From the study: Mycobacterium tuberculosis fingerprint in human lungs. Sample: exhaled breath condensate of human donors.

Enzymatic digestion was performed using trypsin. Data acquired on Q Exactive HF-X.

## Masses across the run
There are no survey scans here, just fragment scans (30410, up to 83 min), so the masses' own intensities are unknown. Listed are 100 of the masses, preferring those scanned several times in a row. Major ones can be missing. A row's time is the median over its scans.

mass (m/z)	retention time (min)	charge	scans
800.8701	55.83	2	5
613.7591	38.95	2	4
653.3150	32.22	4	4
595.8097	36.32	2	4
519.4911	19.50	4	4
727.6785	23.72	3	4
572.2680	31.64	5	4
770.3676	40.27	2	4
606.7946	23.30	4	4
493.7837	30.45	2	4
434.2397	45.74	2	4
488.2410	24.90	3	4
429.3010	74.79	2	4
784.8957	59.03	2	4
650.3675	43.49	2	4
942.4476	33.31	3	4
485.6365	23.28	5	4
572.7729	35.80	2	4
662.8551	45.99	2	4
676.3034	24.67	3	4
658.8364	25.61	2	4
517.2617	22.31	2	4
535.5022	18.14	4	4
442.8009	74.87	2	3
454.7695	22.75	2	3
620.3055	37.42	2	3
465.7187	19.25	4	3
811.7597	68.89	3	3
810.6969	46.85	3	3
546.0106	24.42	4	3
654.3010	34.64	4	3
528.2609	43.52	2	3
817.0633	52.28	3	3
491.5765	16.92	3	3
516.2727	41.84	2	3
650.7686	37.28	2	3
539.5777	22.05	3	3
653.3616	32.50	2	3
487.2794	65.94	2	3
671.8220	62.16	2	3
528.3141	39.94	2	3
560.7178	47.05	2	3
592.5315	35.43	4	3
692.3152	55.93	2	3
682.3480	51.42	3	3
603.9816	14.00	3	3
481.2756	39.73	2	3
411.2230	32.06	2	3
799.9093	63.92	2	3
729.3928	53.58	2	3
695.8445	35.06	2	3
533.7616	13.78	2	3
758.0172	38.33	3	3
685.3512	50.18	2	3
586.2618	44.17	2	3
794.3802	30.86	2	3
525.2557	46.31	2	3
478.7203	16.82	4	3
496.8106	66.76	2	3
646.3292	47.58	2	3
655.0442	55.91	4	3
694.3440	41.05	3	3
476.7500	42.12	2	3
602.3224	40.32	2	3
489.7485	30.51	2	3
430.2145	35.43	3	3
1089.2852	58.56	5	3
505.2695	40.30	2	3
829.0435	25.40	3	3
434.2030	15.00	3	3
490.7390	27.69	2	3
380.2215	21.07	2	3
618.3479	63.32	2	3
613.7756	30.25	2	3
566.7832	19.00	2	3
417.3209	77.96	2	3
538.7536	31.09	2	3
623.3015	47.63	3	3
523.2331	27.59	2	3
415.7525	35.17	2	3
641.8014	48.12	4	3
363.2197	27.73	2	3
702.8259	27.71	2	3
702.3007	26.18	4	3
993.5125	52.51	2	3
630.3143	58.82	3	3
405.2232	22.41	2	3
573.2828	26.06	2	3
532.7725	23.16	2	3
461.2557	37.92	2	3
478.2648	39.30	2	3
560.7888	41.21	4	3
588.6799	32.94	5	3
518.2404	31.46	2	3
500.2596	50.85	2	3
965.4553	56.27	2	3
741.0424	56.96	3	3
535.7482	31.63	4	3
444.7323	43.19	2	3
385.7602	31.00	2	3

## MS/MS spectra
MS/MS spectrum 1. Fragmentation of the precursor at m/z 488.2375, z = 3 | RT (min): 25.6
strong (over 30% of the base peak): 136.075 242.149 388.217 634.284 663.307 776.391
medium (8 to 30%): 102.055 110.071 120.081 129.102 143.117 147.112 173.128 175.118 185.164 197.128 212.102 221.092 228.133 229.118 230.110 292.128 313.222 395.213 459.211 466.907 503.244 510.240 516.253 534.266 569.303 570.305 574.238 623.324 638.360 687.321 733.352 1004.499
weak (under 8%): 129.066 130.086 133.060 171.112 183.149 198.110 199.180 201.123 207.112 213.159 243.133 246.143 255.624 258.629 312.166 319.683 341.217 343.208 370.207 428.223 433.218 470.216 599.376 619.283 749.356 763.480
Suggested sequence: RFETELLDHM[+15.9949]R, probability 90%
From: ATP synthase subunit alpha (atpA, P9WPU7)
Fragment assignments: 663.307: b5; 776.391: b6; 510.240: y4-CH4SO; 466.907: p-CH4SO+++; 110.071: imm(H); 623.324: y5-CH4SO; 395.213: y3-CH4SO; 175.118: y1; 102.055: imm(E); 120.081: imm(F); 574.238: y4; 459.211: y3; 687.321: y5; 534.266: b4; 516.253: b4-H2O; 1004.499: b8; 230.110: y3++; 198.110: y3-CH4SO++; 433.218: b3; 258.629: b4-H2O++
Probable second peptide in the scan: AGLVMDPGSK, 2+, precursor 487.75. Ions: 129.066: b2; 147.112: y1; 242.149: b3; 341.217: b4; 388.217: y4; 503.244: y5; 634.284: y6; 733.352: y7

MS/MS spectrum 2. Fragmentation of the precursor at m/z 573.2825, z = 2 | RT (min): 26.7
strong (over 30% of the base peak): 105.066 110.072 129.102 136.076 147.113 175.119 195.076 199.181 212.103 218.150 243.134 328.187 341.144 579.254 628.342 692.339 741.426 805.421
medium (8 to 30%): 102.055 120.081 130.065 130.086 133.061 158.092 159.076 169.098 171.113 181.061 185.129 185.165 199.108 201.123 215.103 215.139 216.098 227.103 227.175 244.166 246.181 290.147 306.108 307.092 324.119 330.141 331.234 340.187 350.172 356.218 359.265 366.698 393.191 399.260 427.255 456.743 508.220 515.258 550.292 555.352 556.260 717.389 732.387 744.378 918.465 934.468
Suggested sequence: NPELLADM[+15.9949]AR, probability 99%
From: Possible oxidoreductase (Rv0044c, P71701)
Fragment assignments: 175.119: y1; 579.254: y5; 692.339: y6; 628.342: y6-CH4SO; 741.426: y7-CH4SO; 212.103: b2; 805.421: y7; 341.144: b3; 195.076: b2-NH3; 515.258: y5-CH4SO; 934.468: y8; 324.119: b3-NH3; 158.092: y1-NH3; 508.220: y4; 102.055: imm(E); 356.218: int(ELL); 427.255: int(ELLA); 340.187: int(PEL); 550.292: b5-NH3; 393.191: y3

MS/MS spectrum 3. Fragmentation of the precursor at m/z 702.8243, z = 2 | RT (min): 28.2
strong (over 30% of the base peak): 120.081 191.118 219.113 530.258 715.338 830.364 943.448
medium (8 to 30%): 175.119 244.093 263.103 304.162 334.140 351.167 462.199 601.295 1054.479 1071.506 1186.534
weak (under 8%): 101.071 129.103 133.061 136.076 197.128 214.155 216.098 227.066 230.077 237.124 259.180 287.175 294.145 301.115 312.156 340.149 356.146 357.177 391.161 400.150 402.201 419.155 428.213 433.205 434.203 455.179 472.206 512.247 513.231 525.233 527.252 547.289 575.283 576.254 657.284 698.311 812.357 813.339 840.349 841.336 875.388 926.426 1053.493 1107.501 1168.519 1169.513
Suggested sequence: AFDQIDNAPEER, probability 99%
From: Elongation factor Tu (tuf, P9WNN1)
Fragment assignments: 830.364: y7; 530.258: y4; 191.118: a2; 943.448: y8; 715.338: y6; 120.081: imm(F); 219.113: b2; 1186.534: y10; 244.093: int(DQ); 601.295: y5; 304.162: y2; 334.140: b3; 462.199: b4; 175.119: y1; 1071.506: y9; 1054.479: y9-NH3; 263.103: int(FD); 101.071: imm(Q); 513.231: y4-NH3; 391.161: int(FDQ); 527.252: y9-H2O++; 357.177: int(DQI); 813.339: y7-NH3; 1169.513: y10-NH3; 698.311: y6-NH3; 547.289: a5; 575.283: b5; 434.203: a4; 301.115: int(DNA); 433.205: y3; 812.357: y7-H2O; 512.247: y4-H2O; 1053.493: y9-H2O; 472.206: int(DQID); 875.388: b8; 230.077: int(DN); 926.426: y8-NH3; 356.146: int(PEE); 1168.519: y10-H2O; 216.098: int(DQ-CO)

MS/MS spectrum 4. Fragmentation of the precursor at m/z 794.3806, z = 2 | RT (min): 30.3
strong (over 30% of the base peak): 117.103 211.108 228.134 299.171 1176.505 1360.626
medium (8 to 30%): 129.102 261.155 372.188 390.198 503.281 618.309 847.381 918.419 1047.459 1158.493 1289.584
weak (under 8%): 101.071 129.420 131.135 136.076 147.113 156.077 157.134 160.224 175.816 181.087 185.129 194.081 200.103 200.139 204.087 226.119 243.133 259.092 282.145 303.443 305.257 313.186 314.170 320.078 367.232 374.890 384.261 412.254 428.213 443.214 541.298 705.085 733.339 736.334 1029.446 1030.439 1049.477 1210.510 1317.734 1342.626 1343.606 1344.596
Suggested sequence: VQALEEANN[+0.9840]DLENK, probability 98%
From: Keratin, type I cytoskeletal 9 (KRT9, P35527, Homo sapiens) (or a close relative)
Fragment assignments: 228.134: b2; 299.171: b3; 1360.626: y12; 1176.505: y10; 211.108: b2-NH3; 1047.459: y9; 918.419: y8; 1289.584: y11; 261.155: y2; 503.281: y4; 618.309: y5; 847.381: y7; 1158.493: y10-H2O; 390.198: y3; 129.102: y1-H2O; 372.188: y3-H2O; 157.134: int(AL-CO); 384.261: a4; 200.103: int(QA); 243.133: int(LE); 733.339: y6; 412.254: b4; 185.129: int(AL); 200.139: a2; 282.145: b3-NH3; 101.071: imm(Q); 1030.439: y9-NH3; 313.186: int(QAL); 1029.446: y9-H2O; 1342.626: y12-H2O; 1343.606: y12-NH3; 147.113: y1; 736.334: y13-NH3++; 541.298: b5; 443.214: int(ALEE); 314.170: int(ALE); 259.092: int(EE)

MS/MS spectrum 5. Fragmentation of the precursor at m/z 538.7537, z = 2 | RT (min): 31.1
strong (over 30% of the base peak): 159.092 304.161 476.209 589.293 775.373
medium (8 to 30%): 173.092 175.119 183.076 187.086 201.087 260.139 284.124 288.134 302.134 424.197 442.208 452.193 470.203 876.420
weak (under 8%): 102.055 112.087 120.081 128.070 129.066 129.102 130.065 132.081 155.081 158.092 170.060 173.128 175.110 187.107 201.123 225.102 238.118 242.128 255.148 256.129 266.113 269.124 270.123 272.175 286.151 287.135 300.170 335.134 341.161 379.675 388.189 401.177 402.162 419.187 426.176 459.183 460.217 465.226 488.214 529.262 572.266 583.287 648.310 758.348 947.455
Suggested sequence: EATWLGDER, probability 99%
From: Catalase-peroxidase (katG, P9WIE5)
Fragment assignments: 304.161: y2; 589.293: y5; 476.209: y4; 159.092: imm(W); 775.373: y6; 173.092: a2; 876.420: y7; 288.134: int(TW); 175.119: y1; 260.139: int(TW-CO); 201.087: b2; 284.124: b3-H2O; 183.076: b2-H2O; 470.203: b4-H2O; 302.134: b3; 272.175: int(WL-CO); 102.055: a1; 270.123: int(TW-H2O); 379.675: y6-NH3++; 419.187: y3; 947.455: y8; 572.266: y5-NH3; 287.135: y2-NH3; 459.183: y4-NH3; 758.348: y6-NH3; 300.170: int(WL); 286.151: y2-H2O; 488.214: b4; 460.217: a4; 388.189: y6++; 158.092: y1-NH3; 112.087: imm(R-NH3); 583.287: b5-H2O; 401.177: y3-H2O; 402.162: y3-NH3; 465.226: y8-H2O++

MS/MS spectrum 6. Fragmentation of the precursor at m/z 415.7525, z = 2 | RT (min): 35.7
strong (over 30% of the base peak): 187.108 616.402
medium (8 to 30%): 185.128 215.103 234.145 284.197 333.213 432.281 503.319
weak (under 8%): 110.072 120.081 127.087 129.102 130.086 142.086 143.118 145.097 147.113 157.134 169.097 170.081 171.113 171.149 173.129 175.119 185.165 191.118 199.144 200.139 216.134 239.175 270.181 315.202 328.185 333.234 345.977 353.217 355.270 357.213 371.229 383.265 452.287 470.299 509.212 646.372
Suggested sequence: DVLAVVSK, probability 99%
From: Co-chaperonin GroES (groES, P9WPE5)
Fragment assignments: 187.108: a2; 616.402: y6; 215.103: b2; 234.145: y2; 503.319: y5; 333.213: y3; 284.197: int(VLA); 432.281: y4; 185.128: int(LA); 147.113: y1; 129.102: y1-H2O; 157.134: int(LA-CO); 216.134: y2-H2O; 328.185: b3; 130.086: y1-NH3; 143.118: int(AV-CO); 383.265: int(VLAV); 171.113: int(AV); 270.181: int(AVV); 171.149: int(VV-CO); 199.144: int(VV); 315.202: y3-H2O; 357.213: int(AVVS)

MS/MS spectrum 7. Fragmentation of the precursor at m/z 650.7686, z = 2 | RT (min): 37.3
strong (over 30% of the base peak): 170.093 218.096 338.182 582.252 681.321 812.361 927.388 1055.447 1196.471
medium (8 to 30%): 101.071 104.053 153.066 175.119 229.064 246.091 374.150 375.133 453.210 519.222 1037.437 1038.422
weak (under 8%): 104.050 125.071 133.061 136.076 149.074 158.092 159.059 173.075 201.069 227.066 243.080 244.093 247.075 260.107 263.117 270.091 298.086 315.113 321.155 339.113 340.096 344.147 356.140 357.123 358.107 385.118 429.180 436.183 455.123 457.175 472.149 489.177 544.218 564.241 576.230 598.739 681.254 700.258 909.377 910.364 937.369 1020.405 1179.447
Suggested sequence: NMQDMVEDYR, probability 99%
From: Keratin, type II cytoskeletal 1 (KRT1, P04264, Homo sapiens) (or a close relative)
Fragment assignments: 338.182: y2; 927.388: y7; 1055.447: y8; 218.096: a2; 812.361: y6; 681.321: y5; 582.252: y4; 1038.422: y8-NH3; 104.053: imm(M); 246.091: b2; 101.071: imm(Q); 453.210: y3; 175.119: y1; 1037.437: y8-H2O; 374.150: b3; 519.222: y8-H2O++; 375.133: int(MQD); 229.064: b2-NH3; 244.093: int(QD); 489.177: b4; 260.107: int(MQ); 472.149: b4-NH3; 357.123: b3-NH3; 321.155: y2-NH3; 909.377: y7-H2O; 564.241: y4-H2O; 910.364: y7-NH3; 247.075: int(DM); 356.140: b3-H2O; 158.092: y1-NH3; 436.183: y3-NH3; 344.147: int(VED); 136.076: imm(Y)

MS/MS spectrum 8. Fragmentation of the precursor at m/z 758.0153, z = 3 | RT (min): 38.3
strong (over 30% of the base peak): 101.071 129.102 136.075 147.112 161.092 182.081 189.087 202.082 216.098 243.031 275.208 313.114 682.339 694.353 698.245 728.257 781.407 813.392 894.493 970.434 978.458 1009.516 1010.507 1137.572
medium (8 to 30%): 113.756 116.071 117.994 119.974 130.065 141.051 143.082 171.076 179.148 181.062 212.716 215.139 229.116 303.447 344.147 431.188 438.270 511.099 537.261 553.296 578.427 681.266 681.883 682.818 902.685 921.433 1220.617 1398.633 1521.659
Suggested sequence: TSQNSELNNM[+15.9949]QDLVEDYKK, probability 99%
From: Keratin, type II cytoskeletal 2 epidermal (KRT2, P35908, Homo sapiens) (or a close relative)
Fragment assignments: 161.092: a2; 101.071: imm(Q); 894.493: y7; 781.407: y6; 129.102: y1-H2O; 682.339: y5; 189.087: b2; 1009.516: y8; 136.075: imm(Y); 147.112: y1; 1137.572: y9; 978.458: y16++; 275.208: y2; 970.434: b9-H2O; 813.392: y13++; 216.098: int(SQ); 202.082: int(NS); 431.188: b4; 921.433: y15++; 1398.633: y11; 1220.617: y10-CH4SO; 553.296: y4; 438.270: y3; 171.076: b2-H2O; 344.147: int(VED); 229.116: int(DL)

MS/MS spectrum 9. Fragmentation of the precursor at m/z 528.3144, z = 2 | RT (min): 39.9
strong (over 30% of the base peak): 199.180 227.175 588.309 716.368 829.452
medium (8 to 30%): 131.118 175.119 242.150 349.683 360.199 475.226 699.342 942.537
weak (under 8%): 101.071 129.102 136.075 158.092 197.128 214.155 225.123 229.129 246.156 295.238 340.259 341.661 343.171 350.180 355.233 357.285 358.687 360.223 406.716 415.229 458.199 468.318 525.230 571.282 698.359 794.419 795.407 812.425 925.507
Suggested sequence: ILLQIDNAR, probability 75%; or LLLQIDNAR, probability 20%
From: Keratin, type I cytoskeletal 10 (KRT10, P13645, Homo sapiens) (or a close relative)
Fragment assignments (first sequence): 829.452: y7; 199.180: a2; 716.368: y6; 227.175: b2; 588.309: y5; 475.226: y4; 360.199: y3; 242.150: int(LQ); 942.537: y8; 699.342: y6-NH3; 175.119: y1; 349.683: y6-H2O++; 698.359: y6-H2O; 355.233: int(LLQ); 340.259: b3; 101.071: imm(Q); 246.156: y2; 812.425: y7-NH3; 406.716: y7-NH3++; 358.687: y6++; 458.199: y4-NH3; 468.318: b4; 214.155: int(LQ-CO); 571.282: y5-NH3; 415.229: y7++; 343.171: y3-NH3; 158.092: y1-NH3; 925.507: y8-NH3; 229.129: y2-NH3

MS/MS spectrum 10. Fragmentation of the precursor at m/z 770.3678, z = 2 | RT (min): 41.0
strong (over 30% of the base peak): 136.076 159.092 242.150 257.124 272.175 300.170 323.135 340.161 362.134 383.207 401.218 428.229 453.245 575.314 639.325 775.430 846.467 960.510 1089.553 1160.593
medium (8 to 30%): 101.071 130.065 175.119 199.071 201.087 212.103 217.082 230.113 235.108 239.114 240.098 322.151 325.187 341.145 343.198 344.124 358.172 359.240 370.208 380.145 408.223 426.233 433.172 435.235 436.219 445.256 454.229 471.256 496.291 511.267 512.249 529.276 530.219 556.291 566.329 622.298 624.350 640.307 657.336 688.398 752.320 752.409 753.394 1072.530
Suggested sequence: ESYAENASLTDALR, probability 99%
From: Proteasome subunit alpha (prcA, P9WHU1)
Fragment assignments: 136.076: imm(Y); 960.510: y9; 775.430: y7; 1089.553: y10; 846.467: y8; 1160.593: y11; 362.134: b3-H2O; 575.314: y5; 688.398: y6; 359.240: y3; 433.172: b4-H2O; 380.145: b3; 1072.530: y10-NH3; 199.071: b2-H2O; 217.082: b2; 175.119: y1

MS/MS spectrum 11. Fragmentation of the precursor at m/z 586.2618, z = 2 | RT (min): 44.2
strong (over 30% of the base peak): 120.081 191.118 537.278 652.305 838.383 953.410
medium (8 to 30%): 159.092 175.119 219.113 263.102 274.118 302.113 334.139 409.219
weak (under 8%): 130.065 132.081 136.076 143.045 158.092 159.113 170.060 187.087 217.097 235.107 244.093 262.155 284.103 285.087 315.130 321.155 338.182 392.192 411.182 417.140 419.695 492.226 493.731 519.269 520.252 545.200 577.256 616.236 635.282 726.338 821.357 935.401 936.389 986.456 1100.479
Suggested sequence: AFDWDQAYR, probability 99%
From: Immunogenic protein MPT64 (mpt64, P9WIN9)
Fragment assignments: 191.118: a2; 953.410: y7; 120.081: imm(F); 838.383: y6; 652.305: y5; 537.278: y4; 219.113: b2; 159.092: imm(W); 334.139: b3; 263.102: int(FD); 175.119: y1; 274.118: int(DW-CO); 409.219: y3; 302.113: int(DW); 338.182: y2; 520.252: y4-NH3; 411.182: y6-NH3++; 936.389: y7-NH3; 935.401: y7-H2O; 235.107: int(AY); 1100.479: y8; 321.155: y2-NH3; 417.140: int(DWD); 519.269: y4-H2O; 635.282: y5-NH3; 821.357: y6-NH3; 315.130: int(DQA); 158.092: y1-NH3; 244.093: int(DQ); 136.076: imm(Y); 392.192: y3-NH3; 545.200: int(DWDQ); 577.256: p-H2O++; 419.695: y6++

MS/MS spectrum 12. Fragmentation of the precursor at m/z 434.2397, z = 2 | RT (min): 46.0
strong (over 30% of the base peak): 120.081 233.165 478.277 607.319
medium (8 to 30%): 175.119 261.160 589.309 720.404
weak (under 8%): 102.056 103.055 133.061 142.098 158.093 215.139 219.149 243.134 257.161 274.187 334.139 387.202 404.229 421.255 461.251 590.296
Suggested sequence: FLEGFVR, probability 99%
From: Diacylglycerol acyltransferase/mycolyltransferase Ag85A (fbpA, P9WQP3)
Fragment assignments: 120.081: imm(F); 607.319: y5; 233.165: a2; 478.277: y4; 720.404: y6; 175.119: y1; 589.309: y5-H2O; 261.160: b2; 334.139: int(EGF); 257.161: y2-NH3; 215.139: int(LE-CO); 590.296: y5-NH3; 158.093: y1-NH3; 274.187: y2; 243.134: int(LE); 404.229: y3-NH3; 421.255: y3; 461.251: y4-NH3; 102.056: imm(E)

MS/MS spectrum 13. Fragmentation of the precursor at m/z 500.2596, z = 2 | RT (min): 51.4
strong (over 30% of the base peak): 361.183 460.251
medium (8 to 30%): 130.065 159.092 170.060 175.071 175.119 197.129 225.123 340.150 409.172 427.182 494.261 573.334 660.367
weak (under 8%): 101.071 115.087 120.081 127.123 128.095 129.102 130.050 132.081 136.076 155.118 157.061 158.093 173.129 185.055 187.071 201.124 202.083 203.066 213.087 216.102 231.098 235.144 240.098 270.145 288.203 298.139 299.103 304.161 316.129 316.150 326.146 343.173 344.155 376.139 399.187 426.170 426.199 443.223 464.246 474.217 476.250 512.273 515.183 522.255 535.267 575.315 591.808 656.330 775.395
Suggested sequence: [-17.0265]-QLDSIVGER, probability 99%
From: Keratin, type II cytoskeletal 5 (KRT5, P13647, Homo sapiens) (or a close relative)
Fragment assignments: 460.251: y4; 361.183: y3; 409.172: b4-H2O; 175.119: y1; 427.182: b4; 225.123: b2; 573.334: y5; 197.129: a2; 340.150: b3; 660.367: y6; 175.071: int(DS-CO); 522.255: b5-H2O; 203.066: int(DS); 399.187: a4; 173.129: int(SI-CO); 775.395: y7; 344.155: y3-NH3; 443.223: y4-NH3; 101.071: imm(Q); 158.093: y1-NH3; 298.139: int(LDS-H2O); 185.055: int(DS-H2O); 187.071: int(GE); 304.161: y2; 201.124: int(SI); 343.173: y3-H2O; 316.150: int(LDS)

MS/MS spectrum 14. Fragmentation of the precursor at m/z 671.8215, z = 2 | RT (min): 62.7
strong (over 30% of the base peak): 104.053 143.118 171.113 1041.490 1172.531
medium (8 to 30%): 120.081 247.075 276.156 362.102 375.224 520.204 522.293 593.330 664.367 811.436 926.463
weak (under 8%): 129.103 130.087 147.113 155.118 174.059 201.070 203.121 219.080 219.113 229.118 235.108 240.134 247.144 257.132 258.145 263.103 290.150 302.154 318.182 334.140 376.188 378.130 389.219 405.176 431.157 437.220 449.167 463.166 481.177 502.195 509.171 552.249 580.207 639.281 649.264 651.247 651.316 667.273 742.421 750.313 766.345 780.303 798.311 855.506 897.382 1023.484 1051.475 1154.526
Suggested sequence: AVMDDFAAFVEK, probability 99%
From: Albumin (ALB, P02768, Homo sapiens)
Fragment assignments: 143.118: a2; 171.113: b2; 1041.490: y9; 104.053: imm(M); 1172.531: y10; 926.463: y8; 664.367: y6; 522.293: y4; 593.330: y5; 811.436: y7; 375.224: y3; 362.102: int(MDD); 120.081: imm(F); 247.075: int(MD); 276.156: y2; 258.145: y2-H2O; 147.113: y1; 290.150: int(FAA); 449.167: int(DDFA); 219.080: int(MD-CO); 405.176: int(DFAA); 334.140: int(DFA); 129.103: y1-H2O; 378.130: int(DDF); 376.188: int(FVE); 130.087: y1-NH3; 263.103: int(DF); 219.113: int(FA); 389.219: int(AAFV); 229.118: int(VE); 318.182: int(AFV); 1154.526: y10-H2O; 509.171: int(MDDF); 235.108: int(DF-CO); 247.144: int(FV); 1023.484: y9-H2O; 437.220: int(FAAF); 750.313: b7; 302.154: b3

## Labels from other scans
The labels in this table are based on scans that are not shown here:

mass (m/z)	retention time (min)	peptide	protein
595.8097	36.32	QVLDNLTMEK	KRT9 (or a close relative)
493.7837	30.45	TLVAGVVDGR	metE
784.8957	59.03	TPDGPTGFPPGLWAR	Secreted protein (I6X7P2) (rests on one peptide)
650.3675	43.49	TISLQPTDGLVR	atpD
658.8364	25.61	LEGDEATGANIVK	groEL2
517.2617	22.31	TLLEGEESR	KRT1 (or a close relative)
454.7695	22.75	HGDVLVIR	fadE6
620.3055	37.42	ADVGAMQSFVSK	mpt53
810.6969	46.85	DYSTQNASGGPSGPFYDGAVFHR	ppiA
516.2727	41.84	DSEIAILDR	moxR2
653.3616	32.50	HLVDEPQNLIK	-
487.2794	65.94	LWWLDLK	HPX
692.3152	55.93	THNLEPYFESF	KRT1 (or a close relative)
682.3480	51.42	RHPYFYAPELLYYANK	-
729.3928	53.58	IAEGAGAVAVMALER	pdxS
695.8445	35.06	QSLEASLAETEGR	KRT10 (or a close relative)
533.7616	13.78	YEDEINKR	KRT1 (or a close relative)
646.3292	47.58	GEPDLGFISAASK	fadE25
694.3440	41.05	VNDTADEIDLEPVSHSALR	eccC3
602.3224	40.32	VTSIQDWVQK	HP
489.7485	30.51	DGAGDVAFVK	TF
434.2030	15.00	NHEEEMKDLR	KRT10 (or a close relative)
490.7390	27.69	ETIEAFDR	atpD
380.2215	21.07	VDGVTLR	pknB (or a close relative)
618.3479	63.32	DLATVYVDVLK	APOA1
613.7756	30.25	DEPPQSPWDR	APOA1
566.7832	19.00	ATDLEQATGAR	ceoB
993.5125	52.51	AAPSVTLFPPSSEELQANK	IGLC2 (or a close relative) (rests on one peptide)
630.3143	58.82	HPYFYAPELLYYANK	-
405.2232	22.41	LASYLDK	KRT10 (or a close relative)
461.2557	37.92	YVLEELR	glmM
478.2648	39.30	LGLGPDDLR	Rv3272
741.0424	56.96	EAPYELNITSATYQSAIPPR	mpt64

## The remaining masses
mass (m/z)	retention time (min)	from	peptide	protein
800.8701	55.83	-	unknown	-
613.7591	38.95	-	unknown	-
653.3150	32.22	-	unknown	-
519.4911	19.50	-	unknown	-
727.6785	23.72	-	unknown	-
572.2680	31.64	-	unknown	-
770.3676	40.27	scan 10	ESYAENASLTDALR	prcA
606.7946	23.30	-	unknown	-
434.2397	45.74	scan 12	FLEGFVR	fbpA
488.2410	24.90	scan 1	RFETELLDHM[+15.9949]R	atpA
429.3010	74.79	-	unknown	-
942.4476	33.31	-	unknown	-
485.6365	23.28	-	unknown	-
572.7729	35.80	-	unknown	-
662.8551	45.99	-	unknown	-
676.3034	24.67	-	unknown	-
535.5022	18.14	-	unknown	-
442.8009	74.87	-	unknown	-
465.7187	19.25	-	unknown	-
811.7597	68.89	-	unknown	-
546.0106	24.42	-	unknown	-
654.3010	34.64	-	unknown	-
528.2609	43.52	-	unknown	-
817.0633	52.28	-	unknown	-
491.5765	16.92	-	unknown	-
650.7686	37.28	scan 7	NMQDMVEDYR	KRT1 (or a close relative)
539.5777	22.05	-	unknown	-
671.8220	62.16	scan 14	AVMDDFAAFVEK	ALB
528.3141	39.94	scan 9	ILLQIDNAR (I or L uncertain)	KRT10 (or a close relative)
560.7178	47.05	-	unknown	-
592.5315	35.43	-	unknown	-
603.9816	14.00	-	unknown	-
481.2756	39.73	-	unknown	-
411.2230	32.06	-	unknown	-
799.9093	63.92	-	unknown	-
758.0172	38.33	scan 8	TSQNSELNNM[+15.9949]QDLVEDYKK	KRT2 (or a close relative)
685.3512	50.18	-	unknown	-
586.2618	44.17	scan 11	AFDWDQAYR	mpt64
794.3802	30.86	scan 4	VQALEEANN[+0.9840]DLENK	KRT9 (or a close relative)
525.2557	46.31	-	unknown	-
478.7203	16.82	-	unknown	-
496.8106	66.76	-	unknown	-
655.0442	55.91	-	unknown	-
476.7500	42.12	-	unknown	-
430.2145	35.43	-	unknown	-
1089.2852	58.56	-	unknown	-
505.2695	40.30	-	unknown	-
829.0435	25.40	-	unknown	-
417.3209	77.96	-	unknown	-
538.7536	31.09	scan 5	EATWLGDER	katG
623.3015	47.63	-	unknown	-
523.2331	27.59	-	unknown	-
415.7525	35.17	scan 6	DVLAVVSK	groES
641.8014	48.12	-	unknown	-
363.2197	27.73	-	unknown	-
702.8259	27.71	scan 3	AFDQIDNAPEER	tuf
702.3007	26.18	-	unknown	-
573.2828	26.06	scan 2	NPELLADM[+15.9949]AR	Possible oxidoreductase (P71701)
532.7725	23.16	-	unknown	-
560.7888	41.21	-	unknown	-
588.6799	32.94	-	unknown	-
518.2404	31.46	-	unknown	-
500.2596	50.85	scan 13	[-17.0265]-QLDSIVGER	KRT5 (or a close relative)
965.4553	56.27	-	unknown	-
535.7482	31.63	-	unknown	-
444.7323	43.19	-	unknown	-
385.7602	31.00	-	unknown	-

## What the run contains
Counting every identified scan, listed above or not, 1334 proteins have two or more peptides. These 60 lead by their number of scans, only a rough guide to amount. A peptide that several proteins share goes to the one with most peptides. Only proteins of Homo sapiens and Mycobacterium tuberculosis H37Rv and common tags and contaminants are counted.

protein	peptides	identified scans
Albumin (ALB, P02768, Homo sapiens)	65	492
Keratin, type II cytoskeletal 1 (KRT1, P04264, Homo sapiens)	79	287
Trypsin (P00761, Sus scrofa), a common contaminant	35	193
Keratin, type I cytoskeletal 9 (KRT9, P35527, Homo sapiens)	44	180
Keratin, type I cytoskeletal 10 (KRT10, P13645, Homo sapiens)	55	161
Keratin, type II cytoskeletal 2 epidermal (KRT2, P35908, Homo sapiens)	47	110
ESX-3 secretion system protein EccC3 (eccC3, P9WNA9)	52	86
Catalase-peroxidase (katG, P9WIE5)	35	86
Probable fatty acid synthase Fas (Fatty acid synthetase) (fas, P95029)	65	82
Chaperonin GroEL 2 (groEL2, P9WPE7)	41	81
Desmoplakin (DSP, P15924, Homo sapiens)	69	79
Polyketide synthase Pks13 (pks13, I6X8D2)	51	79
DNA-directed RNA polymerase subunit beta' (rpoC, P9WGY7)	49	67
Keratin, type II cytoskeletal 5 (KRT5, P13647, Homo sapiens)	27	65
Probable multifunctional mycocerosic acid synthase membrane-associated Mas (mas, I6Y231)	42	61
Elongation factor Tu (tuf, P9WNN1)	26	61
ESAT-6-like protein EsxB (esxB, P9WNK5)	9	56
Apolipoprotein B-100 (APOB, P04114, Homo sapiens)	47	55
Putative L-lactate dehydrogenase (lldD, P9WND5)	21	53
Alpha-2-macroglobulin (A2M, P01023, Homo sapiens)	35	52
Keratin, type I cytoskeletal 16 (KRT16, P08779, Homo sapiens)	33	52
Long-chain-fatty-acid--AMP ligase FadD32 (fadD32, O53580)	30	51
Serotransferrin (TF, P02787, Homo sapiens)	27	51
Probable fatty oxidation protein FadB (fadB, O53872)	30	48
Multifunctional 2-oxoglutarate metabolism enzyme (kgd, P9WIS5)	36	46
Immunoglobulin gamma-1 heavy chain (P0DOX5, Homo sapiens) (or a close relative)	15	46
NAD-specific glutamate dehydrogenase (gdh, O53203)	41	45
Complement C3 (C3, P01024, Homo sapiens)	35	44
ESX-3 secretion system protein EccA3 (eccA3, P9WPI3)	26	44
Glutamine synthetase (glnA1, P9WN39)	30	42
5-methyltetrahydropteroyltriglutamate--homocysteine methyltransferase (metE, P9WK07)	26	42
ATP synthase subunit beta (atpD, P9WPU5)	19	42
Keratin, type I cytoskeletal 14 (KRT14, P02533, Homo sapiens)	20	40
Adenosylhomocysteinase (ahcY, P9WGV3)	22	38
Aconitate hydratase A (acn, O53166)	28	37
Malate synthase G (glcB, P9WK17)	26	37
Chaperone protein DnaK (dnaK, P9WMJ9)	22	35
Chaperone protein ClpB (clpB, P9WPD1)	31	34
DNA-directed RNA polymerase subunit beta (rpoB, P9WGY9)	26	34
Long-chain-fatty-acid--CoA ligase FadD13 (fadD2, P95227)	19	34
Chaperone MoxR1 (moxR1, Q79FN7)	17	34
Keratin, type II cytoskeletal 6A (KRT6A, P02538, Homo sapiens)	17	34
ATP-dependent Clp protease ATP-binding subunit ClpC1 (clpC1, P9WPC9)	24	33
Alpha-1-antitrypsin (SERPINA1, P01009, Homo sapiens)	20	33
Alkyl hydroperoxide reductase Rv2159c (Rv2159c, O06218)	18	33
Co-chaperonin GroES (groES, P9WPE5)	14	33
Protein translocase subunit SecA 1 (secA1, P9WGP5)	24	31
Pyruvate dehydrogenase E1 component (aceE, P9WIS9)	22	31
PspA protein (pspA, P9WHP5)	17	31
Citrate synthase 1 (gltA2, P9WPD5)	17	31
Diacylglycerol acyltransferase/mycolyltransferase Ag85B (fbpB, P9WQP1)	16	31
Alanine and proline-rich secreted protein Apa (apa, P9WIR7)	8	31
UPF0182 protein Rv3193c (Rv3193c, P9WFL3)	22	30
Acyl-AMP synthetase (fadD31, I6Y7V6)	20	30
ESX-3 secretion system ATPase EccB3 (eccB3, P9WNR3)	17	30
Chaperonin GroEL 1 (groEL1, P9WPE9)	16	30
Probable acyl-CoA dehydrogenase FadE10 (fadE10, P9WQF7)	21	29
Polyribonucleotide nucleotidyltransferase (pnp, P9WI57)	18	29
Haloalkane dehalogenase 1 (dhmA1, P9WMS3)	14	29
ESX-5 secretion system protein EccC5 (eccC5, P9WNA5)	25	28